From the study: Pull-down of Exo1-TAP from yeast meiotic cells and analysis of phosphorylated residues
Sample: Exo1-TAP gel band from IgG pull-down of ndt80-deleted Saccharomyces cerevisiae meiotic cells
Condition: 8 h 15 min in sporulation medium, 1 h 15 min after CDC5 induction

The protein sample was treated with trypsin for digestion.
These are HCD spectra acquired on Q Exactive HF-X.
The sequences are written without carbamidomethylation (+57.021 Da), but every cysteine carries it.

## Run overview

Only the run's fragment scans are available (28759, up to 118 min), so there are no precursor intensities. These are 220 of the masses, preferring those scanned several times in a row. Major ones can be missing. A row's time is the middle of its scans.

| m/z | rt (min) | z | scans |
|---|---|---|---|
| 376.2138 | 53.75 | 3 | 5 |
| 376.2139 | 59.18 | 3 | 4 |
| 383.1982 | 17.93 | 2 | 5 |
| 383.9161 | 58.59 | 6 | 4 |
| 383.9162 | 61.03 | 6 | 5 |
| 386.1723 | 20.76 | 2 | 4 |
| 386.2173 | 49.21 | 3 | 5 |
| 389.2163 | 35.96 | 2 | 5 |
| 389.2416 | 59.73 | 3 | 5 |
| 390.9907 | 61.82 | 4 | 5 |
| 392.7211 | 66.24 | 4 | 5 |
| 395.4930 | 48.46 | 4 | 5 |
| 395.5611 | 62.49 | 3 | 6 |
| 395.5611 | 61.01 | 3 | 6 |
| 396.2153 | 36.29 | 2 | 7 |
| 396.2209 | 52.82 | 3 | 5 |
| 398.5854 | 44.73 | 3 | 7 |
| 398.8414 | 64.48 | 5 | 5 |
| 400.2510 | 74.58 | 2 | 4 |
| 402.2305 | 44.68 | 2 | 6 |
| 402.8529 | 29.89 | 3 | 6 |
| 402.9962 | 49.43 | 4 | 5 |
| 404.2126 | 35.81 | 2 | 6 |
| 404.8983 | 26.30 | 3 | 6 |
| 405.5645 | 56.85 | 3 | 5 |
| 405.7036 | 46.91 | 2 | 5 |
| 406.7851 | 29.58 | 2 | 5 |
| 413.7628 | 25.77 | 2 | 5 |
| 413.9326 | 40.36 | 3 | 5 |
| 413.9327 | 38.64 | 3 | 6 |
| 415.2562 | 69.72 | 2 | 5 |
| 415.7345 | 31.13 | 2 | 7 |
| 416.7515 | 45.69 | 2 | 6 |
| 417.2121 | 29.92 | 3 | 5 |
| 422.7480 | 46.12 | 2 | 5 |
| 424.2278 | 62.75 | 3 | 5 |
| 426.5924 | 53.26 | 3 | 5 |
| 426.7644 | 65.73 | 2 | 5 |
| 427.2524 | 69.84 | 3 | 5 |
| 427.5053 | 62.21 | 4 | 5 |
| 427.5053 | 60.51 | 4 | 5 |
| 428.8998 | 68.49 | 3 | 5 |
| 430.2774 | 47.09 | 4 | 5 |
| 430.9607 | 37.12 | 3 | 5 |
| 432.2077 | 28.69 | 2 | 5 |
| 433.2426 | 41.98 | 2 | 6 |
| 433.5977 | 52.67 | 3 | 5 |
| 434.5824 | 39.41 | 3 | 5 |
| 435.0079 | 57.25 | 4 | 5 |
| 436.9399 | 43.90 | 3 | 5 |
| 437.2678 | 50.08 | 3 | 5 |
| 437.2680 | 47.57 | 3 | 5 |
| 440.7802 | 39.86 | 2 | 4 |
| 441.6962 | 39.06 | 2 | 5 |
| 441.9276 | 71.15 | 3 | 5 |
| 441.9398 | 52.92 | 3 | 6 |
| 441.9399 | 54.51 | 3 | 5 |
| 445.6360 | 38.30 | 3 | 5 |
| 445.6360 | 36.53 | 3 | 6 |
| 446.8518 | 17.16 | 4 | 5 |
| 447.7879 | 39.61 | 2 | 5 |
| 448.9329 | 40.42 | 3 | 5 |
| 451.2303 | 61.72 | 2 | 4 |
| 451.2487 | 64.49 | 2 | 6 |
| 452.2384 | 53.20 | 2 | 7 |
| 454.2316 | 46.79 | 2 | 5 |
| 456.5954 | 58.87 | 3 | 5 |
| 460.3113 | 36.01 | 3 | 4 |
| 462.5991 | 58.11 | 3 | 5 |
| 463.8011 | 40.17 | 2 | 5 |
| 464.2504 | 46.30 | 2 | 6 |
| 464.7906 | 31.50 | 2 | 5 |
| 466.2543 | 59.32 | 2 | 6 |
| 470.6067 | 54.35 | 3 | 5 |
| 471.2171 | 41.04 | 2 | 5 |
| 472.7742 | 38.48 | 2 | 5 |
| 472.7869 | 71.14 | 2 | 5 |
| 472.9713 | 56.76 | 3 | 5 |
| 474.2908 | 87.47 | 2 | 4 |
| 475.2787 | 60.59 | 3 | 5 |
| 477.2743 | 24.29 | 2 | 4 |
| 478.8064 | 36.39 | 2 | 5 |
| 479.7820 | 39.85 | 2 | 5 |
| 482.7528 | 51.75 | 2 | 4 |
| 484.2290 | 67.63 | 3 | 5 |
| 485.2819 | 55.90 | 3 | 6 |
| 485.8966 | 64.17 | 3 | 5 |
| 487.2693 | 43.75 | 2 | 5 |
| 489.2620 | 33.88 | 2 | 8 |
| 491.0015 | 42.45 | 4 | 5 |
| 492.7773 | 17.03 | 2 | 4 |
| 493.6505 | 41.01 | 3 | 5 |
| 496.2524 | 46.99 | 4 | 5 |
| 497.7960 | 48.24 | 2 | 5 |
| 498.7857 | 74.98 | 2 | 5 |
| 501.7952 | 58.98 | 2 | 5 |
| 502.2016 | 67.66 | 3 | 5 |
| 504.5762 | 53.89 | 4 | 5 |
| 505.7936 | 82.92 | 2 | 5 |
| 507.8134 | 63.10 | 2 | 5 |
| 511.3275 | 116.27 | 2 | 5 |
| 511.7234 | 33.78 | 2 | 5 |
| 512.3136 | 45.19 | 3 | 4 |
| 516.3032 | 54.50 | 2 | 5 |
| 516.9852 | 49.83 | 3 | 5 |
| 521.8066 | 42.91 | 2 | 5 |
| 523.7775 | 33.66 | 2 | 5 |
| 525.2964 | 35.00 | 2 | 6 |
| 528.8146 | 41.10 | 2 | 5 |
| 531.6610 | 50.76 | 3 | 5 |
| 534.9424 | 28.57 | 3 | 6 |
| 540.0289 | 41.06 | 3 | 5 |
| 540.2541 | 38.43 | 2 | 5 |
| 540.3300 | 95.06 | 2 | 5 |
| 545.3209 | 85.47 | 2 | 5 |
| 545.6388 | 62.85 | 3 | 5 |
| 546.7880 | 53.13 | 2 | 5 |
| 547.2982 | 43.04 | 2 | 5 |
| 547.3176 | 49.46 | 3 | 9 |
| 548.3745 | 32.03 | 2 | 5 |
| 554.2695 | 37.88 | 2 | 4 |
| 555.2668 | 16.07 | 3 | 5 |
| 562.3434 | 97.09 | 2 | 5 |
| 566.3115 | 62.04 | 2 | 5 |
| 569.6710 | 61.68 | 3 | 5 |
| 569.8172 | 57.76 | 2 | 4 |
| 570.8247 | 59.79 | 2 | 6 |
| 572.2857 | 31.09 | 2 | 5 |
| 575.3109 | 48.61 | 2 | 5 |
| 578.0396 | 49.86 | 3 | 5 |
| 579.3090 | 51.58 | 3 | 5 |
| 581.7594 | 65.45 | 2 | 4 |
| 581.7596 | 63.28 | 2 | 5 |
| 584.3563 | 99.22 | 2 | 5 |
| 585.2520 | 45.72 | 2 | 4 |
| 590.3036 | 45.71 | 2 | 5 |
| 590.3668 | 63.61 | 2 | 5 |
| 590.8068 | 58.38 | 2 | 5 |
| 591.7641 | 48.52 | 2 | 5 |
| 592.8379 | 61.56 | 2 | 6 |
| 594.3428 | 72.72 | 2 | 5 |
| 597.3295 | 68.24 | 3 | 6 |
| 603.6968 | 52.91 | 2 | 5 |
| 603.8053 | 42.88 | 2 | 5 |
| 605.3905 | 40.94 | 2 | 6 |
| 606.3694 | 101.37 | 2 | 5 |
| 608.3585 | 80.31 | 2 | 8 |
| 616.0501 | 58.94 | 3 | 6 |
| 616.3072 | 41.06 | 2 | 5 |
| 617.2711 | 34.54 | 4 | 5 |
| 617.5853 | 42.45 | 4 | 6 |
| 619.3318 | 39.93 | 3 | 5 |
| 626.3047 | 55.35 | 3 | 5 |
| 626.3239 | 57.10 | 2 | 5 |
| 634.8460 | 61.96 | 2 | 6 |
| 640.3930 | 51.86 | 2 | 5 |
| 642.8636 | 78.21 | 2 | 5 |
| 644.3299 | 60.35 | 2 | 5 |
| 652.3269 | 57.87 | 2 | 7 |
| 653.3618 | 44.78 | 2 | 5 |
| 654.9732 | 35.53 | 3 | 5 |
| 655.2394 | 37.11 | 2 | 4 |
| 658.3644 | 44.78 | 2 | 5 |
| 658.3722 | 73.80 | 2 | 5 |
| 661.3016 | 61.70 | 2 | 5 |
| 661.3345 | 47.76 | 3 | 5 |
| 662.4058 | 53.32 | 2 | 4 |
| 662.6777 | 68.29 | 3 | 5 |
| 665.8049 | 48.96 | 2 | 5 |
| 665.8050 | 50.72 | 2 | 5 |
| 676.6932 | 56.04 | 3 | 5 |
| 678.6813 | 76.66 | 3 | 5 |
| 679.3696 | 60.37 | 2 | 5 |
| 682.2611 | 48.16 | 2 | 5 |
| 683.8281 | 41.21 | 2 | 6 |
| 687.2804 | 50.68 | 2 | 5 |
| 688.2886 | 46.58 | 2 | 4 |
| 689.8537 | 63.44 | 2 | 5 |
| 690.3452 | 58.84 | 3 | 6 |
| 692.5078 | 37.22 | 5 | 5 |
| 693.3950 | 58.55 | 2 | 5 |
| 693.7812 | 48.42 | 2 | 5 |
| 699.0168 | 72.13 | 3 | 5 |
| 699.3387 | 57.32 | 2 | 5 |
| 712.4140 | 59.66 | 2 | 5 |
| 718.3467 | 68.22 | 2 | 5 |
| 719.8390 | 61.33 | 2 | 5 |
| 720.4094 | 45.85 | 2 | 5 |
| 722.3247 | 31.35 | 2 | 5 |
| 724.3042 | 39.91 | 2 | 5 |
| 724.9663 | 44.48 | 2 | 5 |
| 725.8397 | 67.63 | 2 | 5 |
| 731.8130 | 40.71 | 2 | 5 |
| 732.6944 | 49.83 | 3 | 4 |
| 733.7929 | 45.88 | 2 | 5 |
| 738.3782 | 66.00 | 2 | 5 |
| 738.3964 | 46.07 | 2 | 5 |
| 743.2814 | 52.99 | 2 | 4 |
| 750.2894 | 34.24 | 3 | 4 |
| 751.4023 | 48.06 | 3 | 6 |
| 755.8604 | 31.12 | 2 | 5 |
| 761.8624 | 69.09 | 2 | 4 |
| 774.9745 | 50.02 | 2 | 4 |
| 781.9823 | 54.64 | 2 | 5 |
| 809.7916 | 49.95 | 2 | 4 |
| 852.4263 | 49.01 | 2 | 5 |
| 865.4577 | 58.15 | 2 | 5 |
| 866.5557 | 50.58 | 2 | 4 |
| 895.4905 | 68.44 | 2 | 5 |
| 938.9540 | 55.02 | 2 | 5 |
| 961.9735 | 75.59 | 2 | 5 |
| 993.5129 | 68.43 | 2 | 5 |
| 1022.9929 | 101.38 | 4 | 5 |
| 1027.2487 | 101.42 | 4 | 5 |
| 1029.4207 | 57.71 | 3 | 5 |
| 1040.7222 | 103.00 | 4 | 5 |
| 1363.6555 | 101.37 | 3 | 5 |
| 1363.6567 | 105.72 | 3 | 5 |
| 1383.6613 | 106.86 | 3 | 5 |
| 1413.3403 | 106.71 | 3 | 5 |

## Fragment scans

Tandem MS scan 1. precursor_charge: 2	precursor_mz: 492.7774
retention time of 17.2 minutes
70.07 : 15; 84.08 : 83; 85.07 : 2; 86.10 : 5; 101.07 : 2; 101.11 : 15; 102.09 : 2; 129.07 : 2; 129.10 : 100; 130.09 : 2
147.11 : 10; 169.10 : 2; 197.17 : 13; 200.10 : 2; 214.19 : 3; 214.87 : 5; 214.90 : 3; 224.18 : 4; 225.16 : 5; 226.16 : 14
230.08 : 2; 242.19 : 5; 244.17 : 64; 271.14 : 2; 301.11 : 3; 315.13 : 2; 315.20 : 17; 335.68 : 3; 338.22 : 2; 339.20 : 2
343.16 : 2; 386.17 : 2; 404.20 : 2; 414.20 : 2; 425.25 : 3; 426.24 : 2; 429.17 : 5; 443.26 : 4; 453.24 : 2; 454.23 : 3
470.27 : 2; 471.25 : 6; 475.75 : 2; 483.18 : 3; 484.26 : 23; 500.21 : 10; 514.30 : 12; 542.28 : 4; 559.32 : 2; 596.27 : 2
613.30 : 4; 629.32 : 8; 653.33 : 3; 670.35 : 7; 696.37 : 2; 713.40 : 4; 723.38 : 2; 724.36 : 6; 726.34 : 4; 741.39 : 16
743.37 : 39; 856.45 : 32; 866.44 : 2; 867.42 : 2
Rank 1: KLNDAQAPK
How sure: 0.99
From: Immunoglobulin G-binding protein A (spa, P38507, Staphylococcus aureus), a common contaminant
What each peak is:
m/z 129.10: y1-18
m/z 84.08: imm K-17
m/z 244.17: y2
m/z 743.37: y7
m/z 856.45: y8
m/z 484.26: precursor-17^2
m/z 315.20: y3
m/z 741.39: b7
m/z 101.11: a1
m/z 70.07: imm P
m/z 226.16: y2-18
m/z 514.30: y5
m/z 147.11: y1
m/z 629.32: y6
m/z 670.35: b6
m/z 471.25: b4
m/z 724.36: b7-17
m/z 242.19: b2
m/z 429.17: int(NDAQ)
m/z 225.16: b2-17
m/z 86.10: imm L/I
m/z 713.40: a7
m/z 224.18: b2-18
m/z 443.26: y4
m/z 726.34: y7-17
m/z 653.33: b6-17
m/z 454.23: b4-17
m/z 214.19: a2
m/z 301.11: int(NDA)
m/z 425.25: y4-18
m/z 335.68: b6^2
m/z 130.09: y1-17
m/z 101.07: imm Q
m/z 426.24: y4-17
m/z 230.08: int(ND)
m/z 338.22: b3-18
m/z 343.16: int(LND)
m/z 339.20: b3-17
m/z 200.10: int(AQ)
m/z 723.38: b7-18
m/z 271.14: int(AQA)
m/z 414.20: int(LNDA)
m/z 453.24: b4-18
m/z 386.17: int(DAQA)
m/z 169.10: int(AP)

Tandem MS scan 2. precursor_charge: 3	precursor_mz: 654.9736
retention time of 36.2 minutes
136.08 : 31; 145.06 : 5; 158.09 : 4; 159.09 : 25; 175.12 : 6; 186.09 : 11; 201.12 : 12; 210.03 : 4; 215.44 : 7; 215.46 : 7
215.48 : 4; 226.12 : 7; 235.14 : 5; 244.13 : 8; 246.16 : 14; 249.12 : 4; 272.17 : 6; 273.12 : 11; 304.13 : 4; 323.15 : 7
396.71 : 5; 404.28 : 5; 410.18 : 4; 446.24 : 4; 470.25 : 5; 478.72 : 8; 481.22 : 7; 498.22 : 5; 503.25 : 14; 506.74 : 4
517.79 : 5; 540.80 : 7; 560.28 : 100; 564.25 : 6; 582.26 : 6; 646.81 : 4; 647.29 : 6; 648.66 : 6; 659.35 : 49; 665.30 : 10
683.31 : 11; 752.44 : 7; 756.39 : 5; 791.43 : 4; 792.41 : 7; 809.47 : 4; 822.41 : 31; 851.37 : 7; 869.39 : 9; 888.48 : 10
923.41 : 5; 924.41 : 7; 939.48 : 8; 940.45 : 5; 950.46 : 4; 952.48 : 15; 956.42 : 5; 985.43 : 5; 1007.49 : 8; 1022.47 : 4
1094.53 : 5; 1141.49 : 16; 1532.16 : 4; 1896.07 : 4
Rank 1: NAHSATTWSGQYVGGAEAR
How sure: 0.99
From: Streptavidin (P22629, Streptomyces avidinii), a common contaminant
What each peak is:
m/z 560.28: y6
m/z 659.35: y7
m/z 822.41: y8
m/z 136.08: imm Y
m/z 159.09: imm W
m/z 1141.49: b11
m/z 246.16: y2
m/z 503.25: y5
m/z 683.31: b7
m/z 273.12: int(SGQ)
m/z 186.09: b2
m/z 665.30: b7-18
m/z 869.39: b8
m/z 478.72: b9^2
m/z 1007.49: y10
m/z 851.37: b8-18
m/z 481.22: b5
m/z 323.15: b3
m/z 175.12: y1
m/z 582.26: b6
m/z 564.25: b6-18
m/z 1094.53: y11
m/z 145.06: int(SG)
m/z 956.42: b9
m/z 498.22: b10-18^2
m/z 410.18: b4
m/z 446.24: y4
m/z 950.46: y9
m/z 158.09: a2

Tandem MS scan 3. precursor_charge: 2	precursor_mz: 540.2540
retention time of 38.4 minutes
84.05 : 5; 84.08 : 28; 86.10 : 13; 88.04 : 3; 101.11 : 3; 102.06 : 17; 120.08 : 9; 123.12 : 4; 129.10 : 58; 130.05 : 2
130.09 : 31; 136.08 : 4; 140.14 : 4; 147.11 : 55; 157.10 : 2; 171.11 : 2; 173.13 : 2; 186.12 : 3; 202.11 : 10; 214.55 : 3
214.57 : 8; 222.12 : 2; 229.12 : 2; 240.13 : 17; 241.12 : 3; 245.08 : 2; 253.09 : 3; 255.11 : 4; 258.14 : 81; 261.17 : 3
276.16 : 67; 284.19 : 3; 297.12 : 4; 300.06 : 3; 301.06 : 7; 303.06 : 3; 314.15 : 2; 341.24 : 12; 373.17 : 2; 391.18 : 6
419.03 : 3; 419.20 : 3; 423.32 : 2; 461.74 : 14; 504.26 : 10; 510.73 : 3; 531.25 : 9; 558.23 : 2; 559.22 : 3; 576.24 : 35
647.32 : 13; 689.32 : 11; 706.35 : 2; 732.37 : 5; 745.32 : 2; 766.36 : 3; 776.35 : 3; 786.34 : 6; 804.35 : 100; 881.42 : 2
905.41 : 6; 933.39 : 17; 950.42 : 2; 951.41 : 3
Rank 1: (+42.01)-DRFDIDEK
How sure: 0.90
From: 26S proteasome regulatory subunit RPN2 (RPN2, P32565)
What each peak is:
m/z 804.35: b6
m/z 258.14: y2-18
m/z 276.16: y2
m/z 129.10: y1-18
m/z 147.11: y1
m/z 576.24: b4
m/z 130.09: y1-17
m/z 84.08: imm K-17
m/z 933.39: b7
m/z 102.06: imm E
m/z 461.74: y7^2
m/z 86.10: imm L/I
m/z 689.32: b5
m/z 504.26: y4
m/z 531.25: precursor-18^2
m/z 120.08: imm F
m/z 391.18: y3
m/z 786.34: b6-18
m/z 84.05: imm E-18
m/z 297.12: b2-17
m/z 559.22: b4-17
m/z 419.20: int(RFD)
m/z 766.36: y6
m/z 101.11: imm K
m/z 88.04: imm D
m/z 245.08: int(DE)
m/z 558.23: b4-18
m/z 373.17: y3-18
m/z 229.12: int(DI)
m/z 314.15: b2
m/z 130.05: a1

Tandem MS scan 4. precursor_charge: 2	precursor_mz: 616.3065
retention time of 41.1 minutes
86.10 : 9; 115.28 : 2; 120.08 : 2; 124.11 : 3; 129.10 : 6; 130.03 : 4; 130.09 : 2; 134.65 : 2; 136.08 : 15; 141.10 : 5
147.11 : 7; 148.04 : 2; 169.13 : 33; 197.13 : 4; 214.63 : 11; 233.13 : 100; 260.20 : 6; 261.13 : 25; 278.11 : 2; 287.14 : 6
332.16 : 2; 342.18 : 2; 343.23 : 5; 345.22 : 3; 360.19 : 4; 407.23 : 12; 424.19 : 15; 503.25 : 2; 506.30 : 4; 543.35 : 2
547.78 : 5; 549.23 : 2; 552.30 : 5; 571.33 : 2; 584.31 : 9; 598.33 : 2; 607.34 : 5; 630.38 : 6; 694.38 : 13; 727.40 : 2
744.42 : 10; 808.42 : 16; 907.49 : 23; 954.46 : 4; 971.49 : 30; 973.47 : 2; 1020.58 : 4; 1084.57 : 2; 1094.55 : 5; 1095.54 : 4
Rank 1: M(+15.99)IYNSTVM(+15.99)LK
How sure: 0.99
From: Sporulation-specific protein 22 (SPO22, P40511)
What each peak is:
m/z 233.13: a2
m/z 971.49: y8
m/z 261.13: b2
m/z 907.49: y8-64
m/z 808.42: y7
m/z 136.08: imm Y
m/z 424.19: b3
m/z 694.38: y6
m/z 407.23: y3
m/z 744.42: y7-64
m/z 86.10: imm L/I
m/z 147.11: y1
m/z 129.10: y1-18
m/z 260.20: y2
m/z 343.23: y3-64
m/z 607.34: y5
m/z 360.19: b3-64
m/z 506.30: y4
m/z 954.46: y8-17
m/z 197.13: b2-64
m/z 1084.57: y9
m/z 543.35: y5-64
m/z 130.09: y1-17

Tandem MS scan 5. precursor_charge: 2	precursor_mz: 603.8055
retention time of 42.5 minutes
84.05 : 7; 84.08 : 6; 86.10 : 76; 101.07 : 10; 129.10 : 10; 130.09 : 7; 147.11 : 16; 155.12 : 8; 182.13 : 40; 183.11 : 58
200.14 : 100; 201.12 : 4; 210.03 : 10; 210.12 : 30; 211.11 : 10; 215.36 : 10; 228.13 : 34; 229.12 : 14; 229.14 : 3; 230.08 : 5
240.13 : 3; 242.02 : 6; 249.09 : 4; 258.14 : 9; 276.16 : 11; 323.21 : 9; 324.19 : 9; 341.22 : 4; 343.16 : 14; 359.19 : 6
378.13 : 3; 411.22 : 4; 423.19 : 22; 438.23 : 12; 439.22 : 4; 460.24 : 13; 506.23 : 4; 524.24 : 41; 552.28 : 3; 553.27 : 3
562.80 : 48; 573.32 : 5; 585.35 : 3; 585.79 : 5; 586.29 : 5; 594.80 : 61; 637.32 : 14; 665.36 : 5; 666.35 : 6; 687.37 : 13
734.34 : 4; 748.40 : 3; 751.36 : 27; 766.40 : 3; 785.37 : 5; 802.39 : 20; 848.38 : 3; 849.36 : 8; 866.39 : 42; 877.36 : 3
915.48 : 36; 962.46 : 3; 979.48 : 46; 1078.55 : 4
Rank 1: QVLDNLTM(+15.99)EK
How sure: 0.99
From: Keratin, type I cytoskeletal 9 (KRT9, P35527, Homo sapiens) (or a close relative), a common contaminant
What each peak is:
m/z 200.14: a2
m/z 86.10: imm L/I
m/z 594.80: precursor-18^2
m/z 979.48: y8
m/z 866.39: y7
m/z 524.24: y4
m/z 915.48: y8-64
m/z 228.13: b2
m/z 210.12: b2-18
m/z 751.36: y6
m/z 423.19: y3
m/z 802.39: y7-64
m/z 147.11: y1
m/z 229.12: int(LD)
m/z 637.32: y5
m/z 343.16: int(LDN)
m/z 687.37: y6-64
m/z 460.24: y4-64
m/z 438.23: b4-18
m/z 276.16: y2
m/z 211.11: b2-17
m/z 129.10: y1-18
m/z 101.07: a1
m/z 324.19: b3-17
m/z 258.14: y2-18
m/z 323.21: b3-18
m/z 130.09: y1-17
m/z 84.05: imm E-18
m/z 359.19: y3-64
m/z 666.35: b6-17
m/z 84.08: imm K-17
m/z 573.32: y5-64
m/z 665.36: b6-18
m/z 230.08: int(DN)
m/z 201.12: int(LD-28)
m/z 249.09: int(TM(+15.99))
m/z 734.34: y6-17
m/z 439.22: b4-17
m/z 341.22: b3
m/z 506.23: y4-18
m/z 1078.55: y9
m/z 378.13: int(TM(+15.99)E)
m/z 552.28: b5-18
m/z 766.40: b7-18
m/z 962.46: y8-17
m/z 848.38: y7-18

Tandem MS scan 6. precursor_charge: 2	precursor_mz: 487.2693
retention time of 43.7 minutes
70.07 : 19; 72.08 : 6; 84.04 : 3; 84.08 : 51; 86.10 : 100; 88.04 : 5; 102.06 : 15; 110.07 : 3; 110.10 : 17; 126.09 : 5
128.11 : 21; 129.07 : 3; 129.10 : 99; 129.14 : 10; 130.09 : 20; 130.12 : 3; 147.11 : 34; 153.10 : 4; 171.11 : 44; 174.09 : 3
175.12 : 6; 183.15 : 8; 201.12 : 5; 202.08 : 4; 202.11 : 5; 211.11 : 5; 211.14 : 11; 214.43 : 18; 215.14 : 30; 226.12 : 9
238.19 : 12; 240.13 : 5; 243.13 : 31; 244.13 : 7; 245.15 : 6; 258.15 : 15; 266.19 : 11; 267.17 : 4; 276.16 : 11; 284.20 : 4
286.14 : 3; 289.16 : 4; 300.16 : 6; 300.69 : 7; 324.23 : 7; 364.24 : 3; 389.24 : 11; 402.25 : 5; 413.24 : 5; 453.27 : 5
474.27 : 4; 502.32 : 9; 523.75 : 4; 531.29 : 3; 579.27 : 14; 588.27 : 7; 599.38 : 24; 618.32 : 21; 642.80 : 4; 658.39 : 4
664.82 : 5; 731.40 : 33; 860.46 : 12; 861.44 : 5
Rank 1: IEISELNR
How sure: 0.99
From: Keratin, type II cytoskeletal 1 (KRT1, P04264, Homo sapiens) (or a close relative), a common contaminant
What each peak is:
m/z 86.10: imm L/I
m/z 731.40: y6
m/z 243.13: b2
m/z 215.14: a2
m/z 618.32: y5
m/z 102.06: imm E
m/z 860.46: y7
m/z 175.12: y1
m/z 402.25: y3
m/z 289.16: y2
m/z 84.04: imm E-18
m/z 531.29: y4

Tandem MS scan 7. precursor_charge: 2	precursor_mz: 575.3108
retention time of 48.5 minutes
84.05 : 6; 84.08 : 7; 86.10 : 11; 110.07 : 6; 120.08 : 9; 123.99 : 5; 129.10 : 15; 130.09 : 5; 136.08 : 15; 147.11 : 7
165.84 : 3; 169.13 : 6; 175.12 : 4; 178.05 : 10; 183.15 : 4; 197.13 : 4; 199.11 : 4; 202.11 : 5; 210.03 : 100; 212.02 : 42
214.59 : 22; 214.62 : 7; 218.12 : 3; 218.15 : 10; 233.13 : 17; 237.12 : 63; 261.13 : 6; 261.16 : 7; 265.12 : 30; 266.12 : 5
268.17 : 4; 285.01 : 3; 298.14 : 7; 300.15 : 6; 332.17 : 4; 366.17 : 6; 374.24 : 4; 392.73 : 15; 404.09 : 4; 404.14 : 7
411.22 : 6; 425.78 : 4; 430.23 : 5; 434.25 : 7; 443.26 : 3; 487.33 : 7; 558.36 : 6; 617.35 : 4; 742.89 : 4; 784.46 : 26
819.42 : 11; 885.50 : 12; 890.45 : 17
Rank 1: TYTPEAILNK
How sure: 0.99
From: Peroxisomal hydratase-dehydrogenase-epimerase (FOX2, Q02207)
What each peak is:
m/z 237.12: a2
m/z 265.12: b2
m/z 784.46: y7
m/z 136.08: imm Y
m/z 392.73: y7^2
m/z 129.10: y1-18
m/z 885.50: y8
m/z 86.10: imm L/I
m/z 84.08: imm K-17
m/z 434.25: y8-18^2
m/z 487.33: y4
m/z 147.11: y1
m/z 261.16: y2
m/z 298.14: int(PEA)
m/z 411.22: int(PEAI)
m/z 558.36: y5
m/z 366.17: b3
m/z 84.05: imm E-18
m/z 130.09: y1-17
m/z 374.24: y3
m/z 443.26: y8^2

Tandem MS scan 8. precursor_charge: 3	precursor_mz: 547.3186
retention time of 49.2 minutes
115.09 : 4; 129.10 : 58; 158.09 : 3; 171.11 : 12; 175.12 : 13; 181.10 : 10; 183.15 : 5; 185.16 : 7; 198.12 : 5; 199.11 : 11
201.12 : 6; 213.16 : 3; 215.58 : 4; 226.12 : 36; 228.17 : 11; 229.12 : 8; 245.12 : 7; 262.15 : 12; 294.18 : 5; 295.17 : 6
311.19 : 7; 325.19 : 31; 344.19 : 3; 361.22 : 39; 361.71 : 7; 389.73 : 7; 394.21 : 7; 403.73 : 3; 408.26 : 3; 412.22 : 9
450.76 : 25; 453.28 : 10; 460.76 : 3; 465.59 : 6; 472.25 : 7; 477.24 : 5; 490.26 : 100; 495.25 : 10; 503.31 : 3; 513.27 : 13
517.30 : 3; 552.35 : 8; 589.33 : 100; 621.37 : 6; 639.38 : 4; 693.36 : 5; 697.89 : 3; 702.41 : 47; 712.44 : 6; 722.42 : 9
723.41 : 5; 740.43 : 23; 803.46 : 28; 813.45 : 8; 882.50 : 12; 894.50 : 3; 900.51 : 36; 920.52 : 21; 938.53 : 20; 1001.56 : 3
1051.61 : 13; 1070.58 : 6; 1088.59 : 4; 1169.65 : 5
Rank 1: KVPQVSTPTLVEVSR
How sure: 0.99
From: Albumin (ALB, P02769, Bos taurus), a common contaminant
What each peak is:
m/z 589.33: y5
m/z 490.26: y4
m/z 702.41: y6
m/z 361.22: y3
m/z 226.12: int(PQ)
m/z 900.51: y8
m/z 325.19: int(VPQ)
m/z 803.46: y7
m/z 450.76: y8^2
m/z 740.43: b7
m/z 920.52: b9-18
m/z 938.53: b9
m/z 175.12: y1
m/z 1051.61: b10
m/z 513.27: int(PQVST)
m/z 262.15: y2
m/z 171.11: int(TP-28)
m/z 882.50: y8-18
m/z 199.11: int(TP)
m/z 228.17: b2
m/z 453.28: b4
m/z 181.10: int(TP-18)
m/z 412.22: int(PQVS)
m/z 722.42: b7-18
m/z 552.35: b5
m/z 229.12: int(VE)
m/z 361.71: b7-18^2
m/z 245.12: y2-17
m/z 311.19: b6-18^2
m/z 472.25: y4-18
m/z 712.44: a7
m/z 295.17: y5^2
m/z 621.37: b6-18
m/z 201.12: int(VE-28)
m/z 1070.58: y10-18
m/z 198.12: int(PQ-28)
m/z 723.41: b7-17
m/z 1169.65: y11-18
m/z 639.38: b6
m/z 1088.59: y10
m/z 1001.56: y9
m/z 344.19: y3-17
m/z 517.30: b10-18^2
m/z 697.89: y13-18^2
m/z 158.09: y1-17
m/z 460.76: b9-18^2

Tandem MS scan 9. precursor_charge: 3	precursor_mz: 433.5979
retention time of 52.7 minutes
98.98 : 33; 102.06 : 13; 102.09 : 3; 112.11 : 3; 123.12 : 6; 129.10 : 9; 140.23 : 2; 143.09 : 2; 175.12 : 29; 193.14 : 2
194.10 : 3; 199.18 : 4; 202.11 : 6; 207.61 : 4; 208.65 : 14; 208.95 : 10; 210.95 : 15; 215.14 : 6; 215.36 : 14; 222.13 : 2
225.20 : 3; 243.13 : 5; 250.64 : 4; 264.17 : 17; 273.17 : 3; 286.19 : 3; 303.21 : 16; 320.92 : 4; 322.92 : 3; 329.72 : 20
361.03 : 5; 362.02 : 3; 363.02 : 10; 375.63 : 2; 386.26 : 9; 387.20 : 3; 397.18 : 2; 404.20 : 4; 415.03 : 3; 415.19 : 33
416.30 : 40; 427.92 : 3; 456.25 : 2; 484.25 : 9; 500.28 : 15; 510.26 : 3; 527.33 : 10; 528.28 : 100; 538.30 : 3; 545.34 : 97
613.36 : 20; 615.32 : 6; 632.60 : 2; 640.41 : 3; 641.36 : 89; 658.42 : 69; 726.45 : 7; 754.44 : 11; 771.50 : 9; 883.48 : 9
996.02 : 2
Rank 1: LERELLELRK
How sure: 0.99
From: tRNA-splicing endonuclease subunit SEN2 (SEN2, P16658)
What each peak is:
m/z 528.28: b4
m/z 545.34: y4
m/z 641.36: b5
m/z 658.42: y5
m/z 416.30: y3
m/z 415.19: int(ERE)
m/z 329.72: y5^2
m/z 613.36: a5
m/z 264.17: y4-18^2
m/z 303.21: y2
m/z 500.28: a4
m/z 208.65: y3^2
m/z 102.06: imm E
m/z 754.44: b6
m/z 527.33: y4-18
m/z 129.10: y1-18
m/z 883.48: b7
m/z 386.26: y6^2
m/z 771.50: y6
m/z 726.45: a6
m/z 215.14: a2
m/z 243.13: b2
m/z 273.17: y4^2
m/z 427.92: precursor-17^3
m/z 640.41: y5-18
m/z 286.19: y2-17
m/z 510.26: b4-18
m/z 397.18: int(ERE-18)

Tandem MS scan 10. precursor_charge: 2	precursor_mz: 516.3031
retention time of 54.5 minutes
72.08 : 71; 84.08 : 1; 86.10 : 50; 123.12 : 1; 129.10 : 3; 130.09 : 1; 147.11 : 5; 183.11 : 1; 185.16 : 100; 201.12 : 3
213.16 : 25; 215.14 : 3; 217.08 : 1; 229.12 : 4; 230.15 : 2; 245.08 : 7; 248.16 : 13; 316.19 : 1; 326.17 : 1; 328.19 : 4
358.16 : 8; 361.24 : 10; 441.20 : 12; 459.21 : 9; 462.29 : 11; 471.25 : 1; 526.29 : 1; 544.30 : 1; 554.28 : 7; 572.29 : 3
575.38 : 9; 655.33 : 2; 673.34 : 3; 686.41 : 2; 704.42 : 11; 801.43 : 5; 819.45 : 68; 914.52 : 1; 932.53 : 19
Rank 1: VLDELTLTK
How sure: 0.99
From: Keratin, type I cytoskeletal 10 (KRT10, P13645, Homo sapiens) (or a close relative), a common contaminant
What each peak is:
m/z 185.16: a2
m/z 72.08: imm V
m/z 819.45: y7
m/z 86.10: imm L/I
m/z 213.16: b2
m/z 932.53: y8
m/z 248.16: y2
m/z 462.29: y4
m/z 704.42: y6
m/z 361.24: y3
m/z 459.21: int(DELT)
m/z 575.38: y5
m/z 358.16: int(LDE)
m/z 245.08: int(DE)
m/z 147.11: y1
m/z 801.43: y7-18
m/z 229.12: int(LD)
m/z 328.19: b3
m/z 129.10: y1-18
m/z 201.12: int(LD-28)
m/z 215.14: int(LT)
m/z 230.15: y2-18
m/z 686.41: y6-18
m/z 316.19: int(TLT)
m/z 914.52: y8-18
m/z 471.25: int(LDEL)
m/z 217.08: int(DE-28)
m/z 84.08: imm K-17
m/z 130.09: y1-17

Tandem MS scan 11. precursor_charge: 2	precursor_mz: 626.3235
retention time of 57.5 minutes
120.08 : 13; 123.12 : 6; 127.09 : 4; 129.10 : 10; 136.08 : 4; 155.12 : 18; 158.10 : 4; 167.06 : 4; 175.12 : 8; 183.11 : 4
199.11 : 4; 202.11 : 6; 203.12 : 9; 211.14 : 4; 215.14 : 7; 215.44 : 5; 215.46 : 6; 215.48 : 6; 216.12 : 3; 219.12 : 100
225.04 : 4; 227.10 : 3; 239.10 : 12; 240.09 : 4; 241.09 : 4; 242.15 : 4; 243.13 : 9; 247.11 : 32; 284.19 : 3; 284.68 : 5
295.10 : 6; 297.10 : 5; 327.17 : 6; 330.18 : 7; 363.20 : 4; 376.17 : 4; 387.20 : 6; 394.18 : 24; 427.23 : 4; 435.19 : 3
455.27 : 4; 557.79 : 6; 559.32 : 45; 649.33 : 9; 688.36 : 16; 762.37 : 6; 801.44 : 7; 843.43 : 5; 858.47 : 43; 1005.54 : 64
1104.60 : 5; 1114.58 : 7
Rank 1: M(+15.99)VFGLEPVSTR
How sure: 0.99
From: Carnitine O-acetyltransferase YAT2 (YAT2, P40017)
What each peak is:
m/z 219.12: a2
m/z 1005.54: y9
m/z 559.32: y5
m/z 858.47: y8
m/z 247.11: b2
m/z 394.18: b3
m/z 688.36: y6
m/z 120.08: imm F
m/z 243.13: int(LE)
m/z 175.12: y1
m/z 215.14: int(LE-28)
m/z 330.18: b3-64
m/z 801.44: y7
m/z 387.20: b4-64
m/z 1104.60: y10
m/z 376.17: b3-18
m/z 363.20: y3
m/z 183.11: b2-64
m/z 199.11: int(EP-28)
m/z 227.10: int(EP)

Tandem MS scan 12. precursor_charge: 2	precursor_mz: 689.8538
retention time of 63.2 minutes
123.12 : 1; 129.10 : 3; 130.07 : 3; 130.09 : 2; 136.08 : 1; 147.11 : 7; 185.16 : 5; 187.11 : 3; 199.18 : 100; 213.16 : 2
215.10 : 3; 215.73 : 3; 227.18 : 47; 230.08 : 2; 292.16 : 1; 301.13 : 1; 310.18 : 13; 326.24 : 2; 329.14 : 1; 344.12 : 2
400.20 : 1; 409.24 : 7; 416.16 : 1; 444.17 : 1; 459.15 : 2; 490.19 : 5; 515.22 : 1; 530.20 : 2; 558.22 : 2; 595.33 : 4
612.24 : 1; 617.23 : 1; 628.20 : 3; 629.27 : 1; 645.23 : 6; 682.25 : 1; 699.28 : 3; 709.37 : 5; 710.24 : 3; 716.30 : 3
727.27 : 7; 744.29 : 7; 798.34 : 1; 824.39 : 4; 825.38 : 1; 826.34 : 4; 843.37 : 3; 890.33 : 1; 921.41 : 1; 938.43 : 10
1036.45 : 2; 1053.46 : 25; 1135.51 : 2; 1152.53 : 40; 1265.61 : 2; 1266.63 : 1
Rank 1: LIVDNDNWVYK
How sure: 0.99
From: 26S proteasome regulatory subunit RPN1 (RPN1, P38764)
What each peak is:
m/z 199.18: a2
m/z 227.18: b2
m/z 1152.53: y9
m/z 1053.46: y8
m/z 310.18: y2
m/z 938.43: y7
m/z 409.24: y3
m/z 147.11: y1
m/z 185.16: int(IV-28)
m/z 709.37: y5
m/z 595.33: y4
m/z 824.39: y6
m/z 215.10: int(VD)
m/z 187.11: int(VD-28)
m/z 129.10: y1-18
m/z 130.09: y1-17
m/z 1135.51: y9-17
m/z 1265.61: y10
m/z 1036.45: y8-17
m/z 459.15: int(DNDN)
m/z 530.20: int(NDNW)
m/z 230.08: int(DN)
m/z 326.24: b3
m/z 213.16: int(IV)
m/z 344.12: int(NDN)
m/z 921.41: y7-17
m/z 136.08: imm Y
m/z 400.20: int(NWV)
m/z 444.17: int(VDND)
m/z 416.16: int(DNW)
m/z 292.16: y2-18
m/z 329.14: int(VDN)
m/z 301.13: int(NW)
m/z 515.22: int(DNWV)

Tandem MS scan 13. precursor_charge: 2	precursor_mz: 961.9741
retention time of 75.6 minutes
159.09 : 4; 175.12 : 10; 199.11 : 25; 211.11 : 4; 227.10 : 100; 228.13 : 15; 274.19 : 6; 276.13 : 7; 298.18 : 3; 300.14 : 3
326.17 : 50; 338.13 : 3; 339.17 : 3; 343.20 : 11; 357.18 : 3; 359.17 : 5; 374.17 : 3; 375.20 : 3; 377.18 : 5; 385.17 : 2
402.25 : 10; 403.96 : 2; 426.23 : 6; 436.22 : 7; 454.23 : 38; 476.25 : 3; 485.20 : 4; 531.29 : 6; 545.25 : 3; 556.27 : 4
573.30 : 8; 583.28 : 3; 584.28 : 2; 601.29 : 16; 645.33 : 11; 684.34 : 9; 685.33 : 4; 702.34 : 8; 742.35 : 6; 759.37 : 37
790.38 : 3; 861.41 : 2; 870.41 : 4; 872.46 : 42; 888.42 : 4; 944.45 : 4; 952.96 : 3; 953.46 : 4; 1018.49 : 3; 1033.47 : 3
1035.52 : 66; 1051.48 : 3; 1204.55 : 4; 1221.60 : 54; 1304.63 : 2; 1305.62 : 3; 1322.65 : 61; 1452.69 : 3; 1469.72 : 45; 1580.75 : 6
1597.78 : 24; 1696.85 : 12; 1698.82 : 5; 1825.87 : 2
Rank 1: PEVQFTWYINNEQVR
How sure: 0.99
What each peak is:
m/z 227.10: b2
m/z 1035.52: y8
m/z 1322.65: y10
m/z 1221.60: y9
m/z 326.17: b3
m/z 1469.72: y11
m/z 872.46: y7
m/z 454.23: b4
m/z 759.37: y6
m/z 199.11: a2
m/z 1597.78: y12
m/z 601.29: b5
m/z 228.13: int(VQ)
m/z 1696.85: y13
m/z 645.33: y5
m/z 175.12: y1
m/z 402.25: y3
m/z 684.34: b6-18
m/z 573.30: a5
m/z 702.34: b6
m/z 276.13: int(QF)
m/z 436.22: b4-18
m/z 426.23: a4
m/z 274.19: y2
m/z 1580.75: y12-17
m/z 531.29: y4
m/z 742.35: y6-17
m/z 377.18: int(QFT)
m/z 359.17: int(QFT-18)
m/z 685.33: b6-17
m/z 888.42: b7
m/z 953.46: precursor-17^2
m/z 870.41: b7-18
m/z 159.09: imm W
m/z 583.28: b5-18
m/z 1452.69: y11-17
m/z 375.20: int(VQF)
m/z 1051.48: b8
m/z 357.18: int(EVQ)
m/z 790.38: y12-18^2
m/z 339.17: int(EVQ-18)
m/z 952.96: precursor-18^2
m/z 298.18: a3
m/z 1018.49: y8-17
m/z 476.25: int(VQFT)
m/z 1305.62: y10-17
m/z 1033.47: b8-18
m/z 584.28: b5-17
m/z 1304.63: y10-18
m/z 1825.87: y14

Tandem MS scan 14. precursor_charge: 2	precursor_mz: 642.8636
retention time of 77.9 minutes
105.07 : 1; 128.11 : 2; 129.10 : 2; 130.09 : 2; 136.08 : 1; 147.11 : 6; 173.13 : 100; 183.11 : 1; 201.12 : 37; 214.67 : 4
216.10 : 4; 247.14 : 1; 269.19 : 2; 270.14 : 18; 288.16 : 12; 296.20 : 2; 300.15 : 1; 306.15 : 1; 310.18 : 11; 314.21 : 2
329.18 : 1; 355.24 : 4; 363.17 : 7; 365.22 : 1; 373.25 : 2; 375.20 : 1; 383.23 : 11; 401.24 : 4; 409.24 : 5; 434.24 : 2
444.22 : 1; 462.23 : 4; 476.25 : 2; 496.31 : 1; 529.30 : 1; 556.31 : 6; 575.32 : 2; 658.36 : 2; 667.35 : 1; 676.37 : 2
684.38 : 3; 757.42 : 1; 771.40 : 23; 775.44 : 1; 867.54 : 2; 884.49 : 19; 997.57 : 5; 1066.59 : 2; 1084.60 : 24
Rank 1: SISLLSQFVYK
How sure: 0.99
From: Exodeoxyribonuclease 1 (EXO1, P39875)
What each peak is:
m/z 173.13: a2
m/z 201.12: b2
m/z 1084.60: y9
m/z 771.40: y6
m/z 884.49: y7
m/z 270.14: b3-18
m/z 288.16: b3
m/z 310.18: y2
m/z 383.23: b4-18
m/z 363.17: int(SQF)
m/z 147.11: y1
m/z 556.31: y4
m/z 997.57: y8
m/z 409.24: y3
m/z 462.23: int(SQFV)
m/z 401.24: b4
m/z 216.10: int(SQ)
m/z 684.38: y5
m/z 314.21: int(ISL)
m/z 129.10: y1-18
m/z 476.25: int(LSQF)
m/z 130.09: y1-17
m/z 296.20: int(ISL-18)
m/z 373.25: a4
m/z 1066.59: y9-18
m/z 329.18: int(LSQ)
m/z 667.35: y5-17
m/z 375.20: int(QFV)
m/z 496.31: b5-18
m/z 247.14: int(FV)
m/z 183.11: b2-18
m/z 136.08: imm Y

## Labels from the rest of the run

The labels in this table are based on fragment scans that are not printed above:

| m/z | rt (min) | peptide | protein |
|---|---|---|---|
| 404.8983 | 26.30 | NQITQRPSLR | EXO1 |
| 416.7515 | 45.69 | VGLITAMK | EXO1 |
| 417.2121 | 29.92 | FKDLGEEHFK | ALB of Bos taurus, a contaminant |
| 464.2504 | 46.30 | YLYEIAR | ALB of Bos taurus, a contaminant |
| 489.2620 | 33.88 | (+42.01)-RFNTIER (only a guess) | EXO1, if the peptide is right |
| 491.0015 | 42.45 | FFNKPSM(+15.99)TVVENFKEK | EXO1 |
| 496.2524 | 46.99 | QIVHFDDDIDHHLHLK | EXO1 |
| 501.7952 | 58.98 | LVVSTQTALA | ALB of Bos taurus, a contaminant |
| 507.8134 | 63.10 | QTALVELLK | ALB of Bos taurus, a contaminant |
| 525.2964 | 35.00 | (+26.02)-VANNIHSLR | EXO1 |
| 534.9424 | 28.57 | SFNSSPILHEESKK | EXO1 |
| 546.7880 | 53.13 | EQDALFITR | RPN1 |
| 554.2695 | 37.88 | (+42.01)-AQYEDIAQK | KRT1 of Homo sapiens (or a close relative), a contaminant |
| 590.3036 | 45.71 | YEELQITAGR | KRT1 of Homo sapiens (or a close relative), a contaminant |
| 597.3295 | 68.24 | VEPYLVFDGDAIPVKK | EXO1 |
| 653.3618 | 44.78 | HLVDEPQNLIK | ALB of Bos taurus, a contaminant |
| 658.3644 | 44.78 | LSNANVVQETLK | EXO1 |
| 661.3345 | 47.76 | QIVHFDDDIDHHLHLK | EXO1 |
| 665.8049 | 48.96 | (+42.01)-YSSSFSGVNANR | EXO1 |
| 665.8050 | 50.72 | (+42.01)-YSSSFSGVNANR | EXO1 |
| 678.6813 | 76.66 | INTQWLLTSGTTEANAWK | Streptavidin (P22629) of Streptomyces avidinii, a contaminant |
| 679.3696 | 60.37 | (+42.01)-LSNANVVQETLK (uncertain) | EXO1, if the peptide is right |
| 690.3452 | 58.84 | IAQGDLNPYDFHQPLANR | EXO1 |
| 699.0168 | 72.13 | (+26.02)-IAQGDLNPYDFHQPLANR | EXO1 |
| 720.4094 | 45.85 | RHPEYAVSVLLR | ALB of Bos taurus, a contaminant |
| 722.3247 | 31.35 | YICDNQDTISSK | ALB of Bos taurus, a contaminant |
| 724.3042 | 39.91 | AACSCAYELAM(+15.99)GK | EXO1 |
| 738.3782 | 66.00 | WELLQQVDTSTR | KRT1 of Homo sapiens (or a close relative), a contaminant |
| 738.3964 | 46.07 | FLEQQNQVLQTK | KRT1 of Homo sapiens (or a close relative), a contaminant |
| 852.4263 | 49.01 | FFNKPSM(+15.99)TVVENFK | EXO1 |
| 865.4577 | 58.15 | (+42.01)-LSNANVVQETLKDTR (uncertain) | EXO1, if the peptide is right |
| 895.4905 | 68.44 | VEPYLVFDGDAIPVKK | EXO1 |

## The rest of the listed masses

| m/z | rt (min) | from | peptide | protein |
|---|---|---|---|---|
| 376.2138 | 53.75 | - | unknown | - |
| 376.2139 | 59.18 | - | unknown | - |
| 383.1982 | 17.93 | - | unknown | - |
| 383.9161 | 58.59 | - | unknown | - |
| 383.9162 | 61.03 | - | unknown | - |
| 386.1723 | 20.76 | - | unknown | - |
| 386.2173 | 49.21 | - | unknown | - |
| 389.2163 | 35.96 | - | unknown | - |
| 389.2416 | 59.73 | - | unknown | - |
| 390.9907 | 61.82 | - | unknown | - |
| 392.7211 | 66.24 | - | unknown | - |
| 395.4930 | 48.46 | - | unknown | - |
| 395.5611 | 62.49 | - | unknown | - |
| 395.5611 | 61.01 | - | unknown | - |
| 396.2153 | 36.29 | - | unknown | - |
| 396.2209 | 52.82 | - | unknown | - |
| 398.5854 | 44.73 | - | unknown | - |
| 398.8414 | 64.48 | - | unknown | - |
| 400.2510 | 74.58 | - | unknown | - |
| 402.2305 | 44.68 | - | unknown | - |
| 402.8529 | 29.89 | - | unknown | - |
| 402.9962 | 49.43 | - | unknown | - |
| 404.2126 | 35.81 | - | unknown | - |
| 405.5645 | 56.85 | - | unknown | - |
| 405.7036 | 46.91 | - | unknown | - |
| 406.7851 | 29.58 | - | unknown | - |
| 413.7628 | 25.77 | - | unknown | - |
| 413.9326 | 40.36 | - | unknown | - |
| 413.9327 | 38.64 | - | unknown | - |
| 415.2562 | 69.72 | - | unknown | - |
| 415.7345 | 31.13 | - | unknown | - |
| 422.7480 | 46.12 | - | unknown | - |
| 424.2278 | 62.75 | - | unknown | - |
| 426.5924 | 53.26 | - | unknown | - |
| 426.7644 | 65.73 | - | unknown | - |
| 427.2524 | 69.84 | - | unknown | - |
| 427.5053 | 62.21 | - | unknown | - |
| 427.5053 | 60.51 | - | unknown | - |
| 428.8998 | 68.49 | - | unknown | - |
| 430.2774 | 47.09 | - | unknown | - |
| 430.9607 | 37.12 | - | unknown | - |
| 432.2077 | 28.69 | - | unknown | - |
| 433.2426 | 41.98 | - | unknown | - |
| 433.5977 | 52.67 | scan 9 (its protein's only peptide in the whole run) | LERELLELRK | SEN2 (rests on one peptide) |
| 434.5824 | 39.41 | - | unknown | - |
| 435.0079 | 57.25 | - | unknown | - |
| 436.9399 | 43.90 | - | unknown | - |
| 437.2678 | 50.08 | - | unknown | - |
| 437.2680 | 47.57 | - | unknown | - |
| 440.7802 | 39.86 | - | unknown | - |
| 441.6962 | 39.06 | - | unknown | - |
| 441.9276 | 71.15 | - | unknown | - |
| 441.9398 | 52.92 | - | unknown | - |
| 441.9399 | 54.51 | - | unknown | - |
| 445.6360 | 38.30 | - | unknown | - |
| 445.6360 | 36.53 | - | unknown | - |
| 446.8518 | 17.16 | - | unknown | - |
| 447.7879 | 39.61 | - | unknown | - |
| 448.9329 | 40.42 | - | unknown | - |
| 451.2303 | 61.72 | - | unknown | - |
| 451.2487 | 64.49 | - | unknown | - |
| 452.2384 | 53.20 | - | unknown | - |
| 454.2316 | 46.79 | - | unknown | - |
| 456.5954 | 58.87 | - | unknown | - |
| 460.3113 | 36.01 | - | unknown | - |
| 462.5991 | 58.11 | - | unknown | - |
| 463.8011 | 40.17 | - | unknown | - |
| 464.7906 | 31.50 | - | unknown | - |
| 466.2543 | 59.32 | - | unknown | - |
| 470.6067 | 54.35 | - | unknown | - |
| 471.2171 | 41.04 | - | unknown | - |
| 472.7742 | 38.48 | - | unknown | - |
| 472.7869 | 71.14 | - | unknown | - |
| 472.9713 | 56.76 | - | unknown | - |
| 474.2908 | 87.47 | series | probably a PEG-type polymer or detergent, in a series 44.026 Da apart in neutral mass | - |
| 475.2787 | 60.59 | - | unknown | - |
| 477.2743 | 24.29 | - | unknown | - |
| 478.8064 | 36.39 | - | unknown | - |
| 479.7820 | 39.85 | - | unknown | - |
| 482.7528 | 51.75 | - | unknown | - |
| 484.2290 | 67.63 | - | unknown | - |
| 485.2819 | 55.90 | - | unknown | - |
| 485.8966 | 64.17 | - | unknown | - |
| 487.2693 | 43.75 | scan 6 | IEISELNR | KRT1 of Homo sapiens (or a close relative), a contaminant |
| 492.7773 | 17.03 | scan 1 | KLNDAQAPK | spa of Staphylococcus aureus, a contaminant |
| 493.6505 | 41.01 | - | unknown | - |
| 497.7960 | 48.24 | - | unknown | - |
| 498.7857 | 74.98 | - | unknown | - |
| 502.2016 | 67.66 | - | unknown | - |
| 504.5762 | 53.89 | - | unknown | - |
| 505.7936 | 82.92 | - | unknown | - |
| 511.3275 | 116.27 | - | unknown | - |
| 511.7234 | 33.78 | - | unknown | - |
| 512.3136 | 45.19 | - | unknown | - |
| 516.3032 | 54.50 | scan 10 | VLDELTLTK | KRT10 of Homo sapiens (or a close relative), a contaminant |
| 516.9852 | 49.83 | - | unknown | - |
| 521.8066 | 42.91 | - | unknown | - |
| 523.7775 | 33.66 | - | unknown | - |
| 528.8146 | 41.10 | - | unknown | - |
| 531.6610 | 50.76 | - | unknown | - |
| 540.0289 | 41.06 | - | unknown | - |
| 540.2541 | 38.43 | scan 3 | (+42.01)-DRFDIDEK | RPN2 |
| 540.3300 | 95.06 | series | probably a PEG-type polymer or detergent, in a series 44.026 Da apart in neutral mass | - |
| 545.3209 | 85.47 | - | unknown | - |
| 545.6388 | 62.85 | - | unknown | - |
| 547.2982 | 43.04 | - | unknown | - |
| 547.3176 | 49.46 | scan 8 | KVPQVSTPTLVEVSR | ALB of Bos taurus, a contaminant |
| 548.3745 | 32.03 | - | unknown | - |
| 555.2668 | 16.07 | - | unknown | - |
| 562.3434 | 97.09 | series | probably a PEG-type polymer or detergent, in a series 44.026 Da apart in neutral mass | - |
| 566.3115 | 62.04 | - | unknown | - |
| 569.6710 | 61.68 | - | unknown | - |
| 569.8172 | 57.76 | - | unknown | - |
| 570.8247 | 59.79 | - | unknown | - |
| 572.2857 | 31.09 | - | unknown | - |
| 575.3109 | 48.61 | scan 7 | TYTPEAILNK | FOX2 |
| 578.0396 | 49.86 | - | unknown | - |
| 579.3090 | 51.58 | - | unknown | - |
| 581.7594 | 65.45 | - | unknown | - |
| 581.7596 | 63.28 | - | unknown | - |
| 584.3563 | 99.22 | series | probably a PEG-type polymer or detergent, in a series 44.026 Da apart in neutral mass | - |
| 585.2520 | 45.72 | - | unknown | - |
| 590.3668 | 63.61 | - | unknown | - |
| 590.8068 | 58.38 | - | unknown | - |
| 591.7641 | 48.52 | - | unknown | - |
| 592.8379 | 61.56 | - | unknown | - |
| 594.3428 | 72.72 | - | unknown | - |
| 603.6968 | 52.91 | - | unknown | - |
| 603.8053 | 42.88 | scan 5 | QVLDNLTM(+15.99)EK | KRT9 of Homo sapiens (or a close relative), a contaminant |
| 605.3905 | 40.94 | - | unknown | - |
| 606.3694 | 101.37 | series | probably a PEG-type polymer or detergent, in a series 44.026 Da apart in neutral mass | - |
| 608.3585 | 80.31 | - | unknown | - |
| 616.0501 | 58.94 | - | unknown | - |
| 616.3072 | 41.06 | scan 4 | M(+15.99)IYNSTVM(+15.99)LK | SPO22 |
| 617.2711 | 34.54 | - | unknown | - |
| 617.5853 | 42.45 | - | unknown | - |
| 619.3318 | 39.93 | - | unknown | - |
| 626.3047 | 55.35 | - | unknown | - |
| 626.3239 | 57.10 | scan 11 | M(+15.99)VFGLEPVSTR | YAT2 |
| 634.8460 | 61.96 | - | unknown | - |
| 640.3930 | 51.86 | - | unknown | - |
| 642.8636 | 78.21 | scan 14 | SISLLSQFVYK | EXO1 |
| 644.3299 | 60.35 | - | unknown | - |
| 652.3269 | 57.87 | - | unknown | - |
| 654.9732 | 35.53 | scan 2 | NAHSATTWSGQYVGGAEAR | Streptavidin (P22629) of Streptomyces avidinii, a contaminant |
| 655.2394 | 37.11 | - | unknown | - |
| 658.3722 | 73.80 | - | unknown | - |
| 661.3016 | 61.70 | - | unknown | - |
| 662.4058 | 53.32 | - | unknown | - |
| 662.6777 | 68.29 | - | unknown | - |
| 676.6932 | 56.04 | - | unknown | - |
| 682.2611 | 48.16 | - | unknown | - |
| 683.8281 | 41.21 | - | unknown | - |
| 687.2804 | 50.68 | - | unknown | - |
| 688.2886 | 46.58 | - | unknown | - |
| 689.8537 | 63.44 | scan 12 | LIVDNDNWVYK | RPN1 |
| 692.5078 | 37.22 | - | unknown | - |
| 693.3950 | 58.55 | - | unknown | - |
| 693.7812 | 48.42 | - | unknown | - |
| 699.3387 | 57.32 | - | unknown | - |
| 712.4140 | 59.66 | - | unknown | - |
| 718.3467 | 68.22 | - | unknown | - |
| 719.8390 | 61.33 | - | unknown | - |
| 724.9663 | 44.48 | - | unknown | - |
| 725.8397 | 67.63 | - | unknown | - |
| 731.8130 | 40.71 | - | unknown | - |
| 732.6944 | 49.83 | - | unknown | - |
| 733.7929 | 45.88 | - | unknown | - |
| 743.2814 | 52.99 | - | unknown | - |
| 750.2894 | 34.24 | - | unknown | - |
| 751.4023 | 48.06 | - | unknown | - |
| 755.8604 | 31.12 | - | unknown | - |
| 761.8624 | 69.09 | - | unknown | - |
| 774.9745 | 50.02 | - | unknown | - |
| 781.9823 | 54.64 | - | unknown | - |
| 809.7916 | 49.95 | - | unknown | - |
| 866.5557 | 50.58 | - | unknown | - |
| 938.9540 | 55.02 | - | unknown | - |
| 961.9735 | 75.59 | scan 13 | PEVQFTWYINNEQVR | - |
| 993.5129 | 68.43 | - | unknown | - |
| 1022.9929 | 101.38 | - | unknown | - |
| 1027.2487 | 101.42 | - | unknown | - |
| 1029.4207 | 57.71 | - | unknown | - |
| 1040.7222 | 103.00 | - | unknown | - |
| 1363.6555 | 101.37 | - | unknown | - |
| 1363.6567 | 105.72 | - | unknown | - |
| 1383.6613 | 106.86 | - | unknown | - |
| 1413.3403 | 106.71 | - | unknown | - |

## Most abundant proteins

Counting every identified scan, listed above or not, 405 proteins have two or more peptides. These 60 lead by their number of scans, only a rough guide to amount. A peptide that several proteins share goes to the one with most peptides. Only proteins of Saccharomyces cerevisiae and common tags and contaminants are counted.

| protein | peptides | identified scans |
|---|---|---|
| Exodeoxyribonuclease 1 (EXO1, P39875) | 101 | 632 |
| Albumin (ALB, P02769, Bos taurus), a common contaminant | 57 | 221 |
| 26S proteasome regulatory subunit RPN2 (RPN2, P32565) | 62 | 192 |
| 26S proteasome regulatory subunit RPN1 (RPN1, P38764) | 47 | 165 |
| Cell division control protein 48 (CDC48, P25694) | 52 | 142 |
| Alpha-2-macroglobulin (A2M, Q7SIH1, Bos taurus), a common contaminant | 53 | 137 |
| Keratin, type II cytoskeletal 1 (KRT1, P04264, Homo sapiens), a common contaminant | 50 | 125 |
| Sporulation-specific protein 22 (SPO22, P40511) | 42 | 94 |
| Keratin, type I cytoskeletal 10 (KRT10, P13645, Homo sapiens), a common contaminant | 40 | 90 |
| Keratin, type I cytoskeletal 9 (KRT9, P35527, Homo sapiens), a common contaminant | 27 | 88 |
| Eisosome protein 1 (EIS1, A6ZM93) | 47 | 72 |
| Keratin, type II cytoskeletal 2 epidermal (KRT2, P35908, Homo sapiens), a common contaminant | 41 | 66 |
| Synaptonemal complex protein ZIP1 (ZIP1, P31111) | 42 | 64 |
| MutS protein homolog 5 (MSH5, Q12175) | 39 | 64 |
| 2-oxoglutarate dehydrogenase, mitochondrial (KGD1, P20967) | 32 | 58 |
| Carnitine O-acetyltransferase YAT2 (YAT2, P40017) | 32 | 57 |
| Protein RED1 (RED1, P14291) | 35 | 56 |
| Acetyl-coenzyme A synthetase 1 (ACS1, Q01574) | 30 | 54 |
| Replication factor C subunit 1 (RFC1, P38630) | 33 | 53 |
| Elongation factor 1-alpha (TEF1, P02994) | 23 | 52 |
| C-1-tetrahydrofolate synthase, mitochondrial (MIS1, P09440) | 40 | 50 |
| ATP-dependent 6-phosphofructokinase subunit beta (PFK2, P16862) | 32 | 50 |
| Peroxisomal hydratase-dehydrogenase-epimerase (FOX2, Q02207) | 36 | 49 |
| Trypsin (P00761, Sus scrofa), a common contaminant | 7 | 49 |
| Coatomer subunit beta (SEC26, P41810) | 33 | 47 |
| Glycogen phosphorylase (GPH1, P06738) | 36 | 44 |
| DNA replication licensing factor MCM4 (MCM4, P30665) | 30 | 42 |
| Heat shock protein 104 (HSP104, P31539) | 34 | 41 |
| DNA mismatch repair protein PMS1 (PMS1, P14242) | 25 | 39 |
| Coatomer subunit gamma (SEC21, P32074) | 30 | 38 |
| DNA mismatch repair protein MSH2 (MSH2, P25847) | 28 | 37 |
| Uncharacterized protein YGR130C (YGR130C, P53278) | 28 | 37 |
| Elongation factor 2 (EFT1, P32324) | 24 | 36 |
| ATP-dependent 6-phosphofructokinase subunit alpha (PFK1, P16861) | 28 | 34 |
| Keratin, type II cytoskeletal 5 (KRT5, P13647, Homo sapiens), a common contaminant | 26 | 34 |
| Heat shock protein SSA1 (SSA1, P10591) | 17 | 33 |
| RNA polymerase II degradation factor 1 (DEF1, P35732) | 17 | 33 |
| MutS protein homolog 4 (MSH4, P40965) | 25 | 31 |
| C-1-tetrahydrofolate synthase, cytoplasmic (ADE3, P07245) | 26 | 29 |
| Potassium-activated aldehyde dehydrogenase, mitochondrial (ALD4, P46367) | 23 | 28 |
| Endoplasmic reticulum chaperone BiP (KAR2, P16474) | 21 | 28 |
| Glycine dehydrogenase (decarboxylating), mitochondrial (GCV2, P49095) | 21 | 27 |
| 2-deoxy-glucose resistant protein 2 (DGR2, P32330) | 23 | 26 |
| Fatty acid synthase subunit alpha (FAS2, P19097) | 22 | 26 |
| 26S proteasome regulatory subunit 7 homolog (RPT1, P33299) | 18 | 26 |
| Streptavidin (P22629, Streptomyces avidinii), a common contaminant | 5 | 26 |
| Ribosome biogenesis protein ERB1 (ERB1, Q04660) | 20 | 25 |
| Glyceraldehyde-3-phosphate dehydrogenase 3 (TDH3, P00359) | 19 | 25 |
| Acetyl-CoA hydrolase (ACH1, P32316) | 16 | 25 |
| Tubulin alpha-1 chain (TUB1, P09733) | 12 | 25 |
| Alanine--tRNA ligase, mitochondrial (ALA1, P40825) | 22 | 24 |
| Tubulin beta chain (TUB2, P02557) | 12 | 24 |
| Protein transport protein SEC24 (SEC24, P40482) | 20 | 23 |
| Clustered mitochondria protein 1 (CLU1, Q03690) | 19 | 23 |
| GID complex subunit 5 (VID28, P40547) | 19 | 22 |
| Keratin, type I cytoskeletal 14 (KRT14, P02533, Homo sapiens), a common contaminant | 19 | 22 |
| Condensin complex subunit 2 (BRN1, P38170) | 18 | 22 |
| mRNA-binding protein PUF3 (PUF3, Q07807) | 17 | 22 |
| Actin-like protein ARP8 (ARP8, Q12386) | 19 | 21 |
| V-type proton ATPase subunit B (VMA2, P16140) | 18 | 21 |